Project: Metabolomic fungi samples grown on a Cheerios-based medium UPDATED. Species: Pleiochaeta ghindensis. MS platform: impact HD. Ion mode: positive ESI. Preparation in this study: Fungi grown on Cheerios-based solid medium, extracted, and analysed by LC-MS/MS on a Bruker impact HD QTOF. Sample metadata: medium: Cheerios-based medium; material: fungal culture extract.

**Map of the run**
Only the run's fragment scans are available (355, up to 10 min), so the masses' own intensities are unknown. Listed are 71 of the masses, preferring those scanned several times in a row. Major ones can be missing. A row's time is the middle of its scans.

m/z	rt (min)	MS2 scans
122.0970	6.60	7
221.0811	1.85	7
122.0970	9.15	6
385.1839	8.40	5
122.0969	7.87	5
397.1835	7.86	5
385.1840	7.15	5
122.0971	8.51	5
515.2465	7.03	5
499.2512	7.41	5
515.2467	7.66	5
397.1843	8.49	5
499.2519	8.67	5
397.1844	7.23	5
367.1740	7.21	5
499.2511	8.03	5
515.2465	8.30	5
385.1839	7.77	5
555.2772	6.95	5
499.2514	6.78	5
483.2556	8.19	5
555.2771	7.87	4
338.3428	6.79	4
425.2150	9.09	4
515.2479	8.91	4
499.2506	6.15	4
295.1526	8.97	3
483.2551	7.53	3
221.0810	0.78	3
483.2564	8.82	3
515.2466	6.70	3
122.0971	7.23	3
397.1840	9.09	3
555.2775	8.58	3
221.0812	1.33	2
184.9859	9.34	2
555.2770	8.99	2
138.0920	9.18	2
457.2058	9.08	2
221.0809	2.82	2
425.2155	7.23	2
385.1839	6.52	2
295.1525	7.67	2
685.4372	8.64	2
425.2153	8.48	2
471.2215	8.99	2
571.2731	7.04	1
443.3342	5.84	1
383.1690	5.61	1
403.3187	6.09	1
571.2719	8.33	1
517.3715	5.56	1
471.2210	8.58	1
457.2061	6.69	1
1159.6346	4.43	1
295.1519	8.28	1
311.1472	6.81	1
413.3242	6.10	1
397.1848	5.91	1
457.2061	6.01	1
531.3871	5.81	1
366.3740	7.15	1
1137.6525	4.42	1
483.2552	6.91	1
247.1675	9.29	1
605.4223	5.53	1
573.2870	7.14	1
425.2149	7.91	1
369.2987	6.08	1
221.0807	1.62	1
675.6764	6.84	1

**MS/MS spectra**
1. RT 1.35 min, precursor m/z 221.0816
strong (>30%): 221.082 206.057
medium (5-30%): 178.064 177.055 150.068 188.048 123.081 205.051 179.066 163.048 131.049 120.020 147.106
[M+H]+ of C12H12O4. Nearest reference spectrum Eugenitin, COc1cc2oc(C)cc(=O)c2c(O)c1C; the fit is partial, so an isomer is as likely.
Fragment ions: 150.068 C9H10O2+•; 177.055 C10H9O3+ loss of C2H4O; 206.057 C11H10O4+•; 221.082 C12H13O4+ precursor

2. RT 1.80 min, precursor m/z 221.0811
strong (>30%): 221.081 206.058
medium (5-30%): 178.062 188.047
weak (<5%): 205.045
Ion C12H13O4+, likely [M+H]+ of C12H12O4; structure open. Confidence 0.96.
Structure candidates for C12H12O4 [M+H]+, most likely first: Eugenitin, COc1cc2oc(C)cc(=O)c2c(O)c1C, p=34%; 7-hydroxy-5-methoxy-2,3-dimethylchromone, COc1cc(O)cc2oc(C)c(C)c(=O)c12, p=6%; Isoeugenitin, COc1cc(O)c2c(=O)cc(C)oc2c1C, p=5%; COc1cc(OC)c2c(=O)cc(C)oc2c1, p=3%; not listed, p=52%
Fragment ions: 178.062 C10H10O3+•; 206.058 C11H10O4+•; 221.081 C12H13O4+ precursor

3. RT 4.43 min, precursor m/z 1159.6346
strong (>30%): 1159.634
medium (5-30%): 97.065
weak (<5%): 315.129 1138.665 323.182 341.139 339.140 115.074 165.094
Tentatively CCC(C)C1NC(=O)C(CCC(N)=O)N(C)C(=O)C(C(C)C)N(C)C(=O)CNC(=O)C2CCCN2C(=O)C(Cc2ccccc2)NC(=O)C(C(C)CC)OC(=O)C(CCC(=O)O)N(C)C(=O)C(C(C)C)NC(=O)C2CCCCN2C1=O or a related isomer (C57H88N10O14, [M+Na]+). Another ion of the same compound would help confirm this. Confidence 0.56.
Fragment ions: 97.065 C6H9O+; 1159.634 C57H88N10NaO14+ precursor

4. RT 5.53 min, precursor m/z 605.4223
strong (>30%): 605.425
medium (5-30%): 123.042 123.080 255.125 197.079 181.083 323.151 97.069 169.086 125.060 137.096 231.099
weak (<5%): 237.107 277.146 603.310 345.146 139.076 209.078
Tentatively Polidocanol, CCCCCCCCCCCCOCCOCCOCCOCCOCCOCCOCCOCCOCCO or a related isomer (C30H62O10, [M+Na]+). Another ion of the same compound would help confirm this. Confidence 0.52.
Fragment ions: 123.080 C8H11O+; 125.060 C7H9O2+; 137.096 C9H13O+; 139.076 C8H11O2+; 169.086 C9H13O3+; 605.425 C30H62NaO10+ precursor

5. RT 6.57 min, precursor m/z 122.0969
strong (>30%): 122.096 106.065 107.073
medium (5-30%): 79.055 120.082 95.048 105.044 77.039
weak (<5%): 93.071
Ion C8H12N+, likely [M+H]+ of C8H11N; structure open. Confidence 0.99.
Structure candidates for C8H11N [M+H]+, most likely first: 2,4,6-Trimethylpyridine, Cc1cc(C)nc(C)c1, p=38%; 2,3,6-trimethylpyridine, Cc1ccc(C)c(C)n1, p=4%; not listed, p=58%
Fragment ions: 77.039 C6H5+ loss of C2H7N; 79.055 C6H7+ loss of C2H5N; 106.065 C7H8N+ loss of CH4; 107.073 C7H9N+•; 122.096 C8H12N+ precursor

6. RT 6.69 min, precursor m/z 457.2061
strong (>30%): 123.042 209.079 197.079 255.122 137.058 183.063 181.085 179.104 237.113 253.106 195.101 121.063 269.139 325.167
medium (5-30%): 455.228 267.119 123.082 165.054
Ion C20H34NaO10+, likely [M+Na]+ of C20H34O10; structure open. This scan alone may not settle the call. Confidence 0.71.
Fragment ions: 179.104 C9H16NaO2+; 269.139 C14H21O5+ loss of C6H13NaO5

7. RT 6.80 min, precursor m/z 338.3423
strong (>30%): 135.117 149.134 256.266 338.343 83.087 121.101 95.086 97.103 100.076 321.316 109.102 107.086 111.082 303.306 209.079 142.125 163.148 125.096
Ion C22H44NO+, likely [M+H]+ of C22H43NO; structure open. Confidence 0.94.
Fragment ions: 95.086 C7H11+; 100.076 C5H10NO+; 107.086 C8H11+; 109.102 C8H13+; 121.101 C9H13+; 125.096 C8H13O+; 135.117 C10H15+; 163.148 C12H19+; 303.306 C22H39+ loss of H2O + NH3; 321.316 C22H41O+ loss of NH3; 338.343 C22H44NO+ precursor

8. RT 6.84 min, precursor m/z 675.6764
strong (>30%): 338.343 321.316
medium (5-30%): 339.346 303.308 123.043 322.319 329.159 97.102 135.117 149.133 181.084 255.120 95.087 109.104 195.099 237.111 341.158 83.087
Appears at about the same time as scan 7, and together they fit one molecule, C22H43NO, as [M+H]+ there and [2M+H]+ here. Probably FA 22:1 amide, C22H43NO, as [2M+H]+. Another ion of the same compound would help confirm this. Confidence 0.78.
Fragment ions: 97.102 C7H13+; 135.117 C10H15+; 149.133 C11H17+; 321.316 C22H41O+; 338.343 C22H44NO+

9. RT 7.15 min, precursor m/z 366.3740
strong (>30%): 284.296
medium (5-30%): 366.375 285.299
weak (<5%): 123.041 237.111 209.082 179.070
Ion C24H48NO+, likely [M+H]+ of C24H47NO; structure open. This scan alone may not settle the call. Confidence 0.90.
Structure candidates for C24H47NO [M+H]+, most likely first: N-cyclohexyloctadecanamide, CCCCCCCCCCCCCCCCCC(=O)NC1CCCCC1, p=33%; not listed, p=67%
Fragment ions: 284.296 C18H38NO+ loss of C6H10; 366.375 C24H48NO+ precursor

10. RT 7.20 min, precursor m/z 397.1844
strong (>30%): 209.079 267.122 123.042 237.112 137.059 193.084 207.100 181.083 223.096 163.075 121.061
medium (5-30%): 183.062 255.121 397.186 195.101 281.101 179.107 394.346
Ion C18H30NaO8+, likely [M+Na]+ of C18H30O8; structure open. Confidence 0.86.
Fragment ions: 163.075 C10H11O2+; 179.107 C11H15O2+; 223.096 C12H15O4+; 281.101 C12H18NaO6+ loss of C6H12O2; 397.186 C18H30NaO8+ precursor

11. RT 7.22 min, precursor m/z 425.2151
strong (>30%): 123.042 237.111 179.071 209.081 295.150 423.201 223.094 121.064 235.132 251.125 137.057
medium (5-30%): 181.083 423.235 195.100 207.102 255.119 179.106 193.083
Ion C20H34NaO8+, likely [M+Na]+ of C20H34O8; structure open. Confidence 0.88.
Fragment ions: 179.106 C11H15O2+; 207.102 C12H15O3+; 223.094 C10H16NaO4+; 251.125 C12H20NaO4+ loss of C8H14O4

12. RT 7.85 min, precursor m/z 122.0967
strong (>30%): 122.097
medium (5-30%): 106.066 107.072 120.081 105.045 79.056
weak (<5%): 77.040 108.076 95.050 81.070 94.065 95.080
Ion C8H12N+, likely [M+H]+ of C8H11N; structure open. Confidence 1.00.
Structure candidates for C8H11N [M+H]+, most likely first: 2,4,6-Trimethylpyridine, Cc1cc(C)nc(C)c1, p=38%; 2,3,6-trimethylpyridine, Cc1ccc(C)c(C)n1, p=4%; not listed, p=58%
Fragment ions: 81.070 C6H9+ loss of C2H3N; 94.065 C6H8N+ loss of C2H4; 106.066 C7H8N+ loss of CH4; 107.072 C7H9N+•; 122.097 C8H12N+ precursor

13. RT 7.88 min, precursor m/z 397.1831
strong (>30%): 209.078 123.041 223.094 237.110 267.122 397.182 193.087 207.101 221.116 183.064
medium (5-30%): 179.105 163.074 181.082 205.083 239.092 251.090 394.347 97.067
Ion C18H30NaO8+, likely [M+Na]+ of C18H30O8; structure open. This scan alone may not settle the call. Confidence 0.84.
Fragment ions: 163.074 C10H11O2+; 205.083 C10H14NaO3+ loss of C8H16O5; 207.101 C12H15O3+; 223.094 C10H16NaO4+ loss of C8H14O4; 239.092 C12H15O5+; 251.090 C11H16NaO5+ loss of C7H14O3; 397.182 C18H30NaO8+ precursor

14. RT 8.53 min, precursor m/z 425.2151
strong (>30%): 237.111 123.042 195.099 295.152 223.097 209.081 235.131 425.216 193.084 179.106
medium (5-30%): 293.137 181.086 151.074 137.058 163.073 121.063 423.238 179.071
Ion C20H34NaO8+, likely [M+Na]+ of C20H34O8; structure open. Confidence 0.89.
Fragment ions: 151.074 C9H11O2+; 163.073 C8H12NaO2+; 179.106 C11H15O2+; 223.097 C12H15O4+; 293.137 C14H22NaO5+ loss of C6H12O3; 425.216 C20H34NaO8+ precursor

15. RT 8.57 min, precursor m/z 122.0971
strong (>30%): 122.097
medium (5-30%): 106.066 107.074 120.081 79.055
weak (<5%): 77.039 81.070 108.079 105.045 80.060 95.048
Level 3: related to the [M+H]+ ion of 3,5-Dimethylpyridine, Cc1cncc(C)c1, with +CH2 (+14.0157 Da). So [M+H]+ of C8H11N. Likely change: one more CH2 (methylated form or homolog). The scaffold is a hypothesis.
Fragment ions: 77.039 C6H5+ loss of C2H7N; 79.055 C6H7+ loss of C2H5N; 81.070 C6H9+ loss of C2H3N; 106.066 C7H8N+ loss of CH4; 107.074 C7H9N+•; 122.097 C8H12N+ precursor

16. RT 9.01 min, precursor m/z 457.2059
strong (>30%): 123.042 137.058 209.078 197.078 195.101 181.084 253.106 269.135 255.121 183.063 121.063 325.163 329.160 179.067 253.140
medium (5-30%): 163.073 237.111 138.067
Ion C20H34NaO10+, likely [M+Na]+ of C20H34O10; structure open. Confidence 0.82.
Fragment ions: 138.067 C8H10O2+•; 163.073 C8H12NaO2+; 253.106 C13H17O5+; 253.140 C12H22NaO4+; 269.135 C12H22NaO5+ loss of C8H12O5; 329.160 C16H25O7+ loss of C4H9NaO3

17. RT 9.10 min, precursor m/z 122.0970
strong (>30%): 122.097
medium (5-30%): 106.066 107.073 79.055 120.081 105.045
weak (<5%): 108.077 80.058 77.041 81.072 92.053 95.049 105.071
Ion C8H12N+, likely [M+H]+ of C8H11N; structure open. Confidence 1.00.
Structure candidates for C8H11N [M+H]+, most likely first: 2,4,6-Trimethylpyridine, Cc1cc(C)nc(C)c1, p=38%; 2,3,6-trimethylpyridine, Cc1ccc(C)c(C)n1, p=4%; not listed, p=58%
Fragment ions: 79.055 C6H7+ loss of C2H5N; 105.071 C8H9+ loss of NH3; 106.066 C7H8N+ loss of CH4; 107.073 C7H9N+•; 122.097 C8H12N+ precursor

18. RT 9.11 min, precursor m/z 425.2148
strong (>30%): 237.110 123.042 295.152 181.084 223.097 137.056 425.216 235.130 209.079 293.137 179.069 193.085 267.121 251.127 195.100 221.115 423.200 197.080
Ion C20H34NaO8+, likely [M+Na]+ of C20H34O8; structure open. Confidence 0.90.
Fragment ions: 221.115 C11H18NaO3+; 223.097 C12H15O4+; 251.127 C14H19O4+; 293.137 C14H22NaO5+ loss of C6H12O3; 425.216 C20H34NaO8+ precursor

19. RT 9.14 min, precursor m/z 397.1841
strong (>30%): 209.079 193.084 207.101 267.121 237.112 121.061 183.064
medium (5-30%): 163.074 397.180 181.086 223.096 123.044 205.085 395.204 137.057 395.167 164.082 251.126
Ion C20H29O8+, likely [M+H]+ of C20H28O8; structure open. This scan alone may not settle the call. Confidence 0.74.
Structure candidates for C20H28O8 [M+H]+, most likely first: COC(=O)C=CC(=O)OC1OC2OC3(C)CCC4C(C)CCC(C1C)C24OO3, p=28%; not listed, p=72%
Fragment ions: 164.082 C10H12O2+•; 205.085 C12H13O3+ loss of C8H16O5; 207.101 C12H15O3+ loss of C8H14O5; 223.096 C12H15O4+ loss of C8H14O4; 251.126 C14H19O4+ loss of C6H10O4

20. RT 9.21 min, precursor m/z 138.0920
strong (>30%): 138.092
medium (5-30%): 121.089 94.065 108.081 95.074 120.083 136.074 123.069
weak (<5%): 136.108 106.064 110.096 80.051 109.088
Ion C8H12NO+, likely [M+H]+ of C8H11NO; structure open. Confidence 0.91.
Fragment ions: 94.065 C6H8N+ loss of C2H4O; 106.064 C7H8N+ loss of CH4O; 108.081 C7H10N+ loss of CH2O; 110.096 C7H12N+ loss of CO; 121.089 C8H11N+•; 138.092 C8H12NO+ precursor

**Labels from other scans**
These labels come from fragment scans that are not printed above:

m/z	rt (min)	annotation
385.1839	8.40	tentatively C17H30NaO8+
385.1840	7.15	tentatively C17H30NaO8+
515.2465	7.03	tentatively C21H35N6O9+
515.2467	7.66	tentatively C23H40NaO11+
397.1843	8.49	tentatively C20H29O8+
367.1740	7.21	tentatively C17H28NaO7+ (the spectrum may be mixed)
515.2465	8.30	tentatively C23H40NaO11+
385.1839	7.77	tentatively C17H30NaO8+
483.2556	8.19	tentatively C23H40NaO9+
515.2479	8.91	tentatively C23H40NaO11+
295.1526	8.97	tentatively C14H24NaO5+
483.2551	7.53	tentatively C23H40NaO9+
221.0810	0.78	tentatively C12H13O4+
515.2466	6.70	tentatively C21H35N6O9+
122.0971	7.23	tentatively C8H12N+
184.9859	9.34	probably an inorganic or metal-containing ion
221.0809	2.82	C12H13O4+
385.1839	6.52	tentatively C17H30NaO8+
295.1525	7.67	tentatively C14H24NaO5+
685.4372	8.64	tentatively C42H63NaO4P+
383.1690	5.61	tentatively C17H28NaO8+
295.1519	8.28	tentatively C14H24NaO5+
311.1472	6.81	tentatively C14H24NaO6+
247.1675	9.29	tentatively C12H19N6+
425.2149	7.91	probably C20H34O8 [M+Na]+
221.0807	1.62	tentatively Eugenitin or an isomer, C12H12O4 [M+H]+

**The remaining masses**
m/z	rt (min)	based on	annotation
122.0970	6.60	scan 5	probably C8H11N [M+H]+
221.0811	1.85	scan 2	probably C12H12O4 [M+H]+
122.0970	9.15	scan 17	probably C8H11N [M+H]+
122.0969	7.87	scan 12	probably C8H11N [M+H]+
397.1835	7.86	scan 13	probably C18H30O8 [M+Na]+
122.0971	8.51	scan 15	probably C8H11N [M+H]+
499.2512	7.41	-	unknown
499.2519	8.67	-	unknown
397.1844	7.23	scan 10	probably C18H30O8 [M+Na]+
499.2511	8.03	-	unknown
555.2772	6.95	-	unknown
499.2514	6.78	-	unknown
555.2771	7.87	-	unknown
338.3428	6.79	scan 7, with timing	probably [M+H]+ of the molecule that gives 675.6764 (likely FA 22:1 amide), usually a lab contaminant
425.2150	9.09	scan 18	probably C20H34O8 [M+Na]+
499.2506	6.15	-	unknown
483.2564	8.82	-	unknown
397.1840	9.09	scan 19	probably C20H28O8 [M+H]+
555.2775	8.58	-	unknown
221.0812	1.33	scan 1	tentatively Eugenitin or an isomer, C12H12O4 [M+H]+
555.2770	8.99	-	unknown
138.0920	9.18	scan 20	probably C8H11NO [M+H]+
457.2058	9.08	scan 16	probably C20H34O10 [M+Na]+
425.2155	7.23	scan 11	probably C20H34O8 [M+Na]+
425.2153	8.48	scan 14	probably C20H34O8 [M+Na]+
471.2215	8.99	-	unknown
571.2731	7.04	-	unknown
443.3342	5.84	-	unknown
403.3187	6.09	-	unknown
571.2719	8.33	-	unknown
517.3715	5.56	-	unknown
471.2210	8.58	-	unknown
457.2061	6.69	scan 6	probably C20H34O10 [M+Na]+
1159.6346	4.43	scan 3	tentatively CCC(C)C1NC(=O)C(CCC(N)=O)N(C)C(=O)C(C(C)C)N(C)C(=O)CNC(=O)C2CCCN2C(=O)C(Cc2ccccc2)NC(=O)C(C(C)CC)OC(=O)C(CCC(=O)O)N(C)C(=O)C(C(C)C)NC(=O)C2CCCCN2C1=O or an isomer, C57H88N10O14 [M+Na]+
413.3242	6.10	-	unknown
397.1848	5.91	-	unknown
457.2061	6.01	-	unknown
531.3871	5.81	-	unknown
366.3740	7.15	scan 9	probably C24H47NO [M+H]+
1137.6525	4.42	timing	probably [M+H]+ of the molecule that gives 1159.6346 (C57H88N10O14)
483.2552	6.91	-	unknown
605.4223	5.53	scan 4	tentatively Polidocanol or an isomer, C30H62O10 [M+Na]+, usually a lab contaminant
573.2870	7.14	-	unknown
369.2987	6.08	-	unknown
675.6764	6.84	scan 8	likely FA 22:1 amide, C22H43NO [2M+H]+, usually a lab contaminant

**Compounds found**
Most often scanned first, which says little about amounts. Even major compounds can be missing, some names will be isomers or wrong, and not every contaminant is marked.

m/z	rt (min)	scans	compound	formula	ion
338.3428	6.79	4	likely FA 22:1 amide, usually a lab contaminant	C22H43NO	probably [M+H]+
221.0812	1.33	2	tentatively Eugenitin or an isomer	C12H12O4	[M+H]+
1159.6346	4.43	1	tentatively CCC(C)C1NC(=O)C(CCC(N)=O)N(C)C(=O)C(C(C)C)N(C)C(=O)CNC(=O)C2CCCN2C(=O)C(Cc2ccccc2)NC(=O)C(C(C)CC)OC(=O)C(CCC(=O)O)N(C)C(=O)C(C(C)C)NC(=O)C2CCCCN2C1=O or an isomer	C57H88N10O14	[M+Na]+
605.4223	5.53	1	tentatively Polidocanol or an isomer, usually a lab contaminant	C30H62O10	[M+Na]+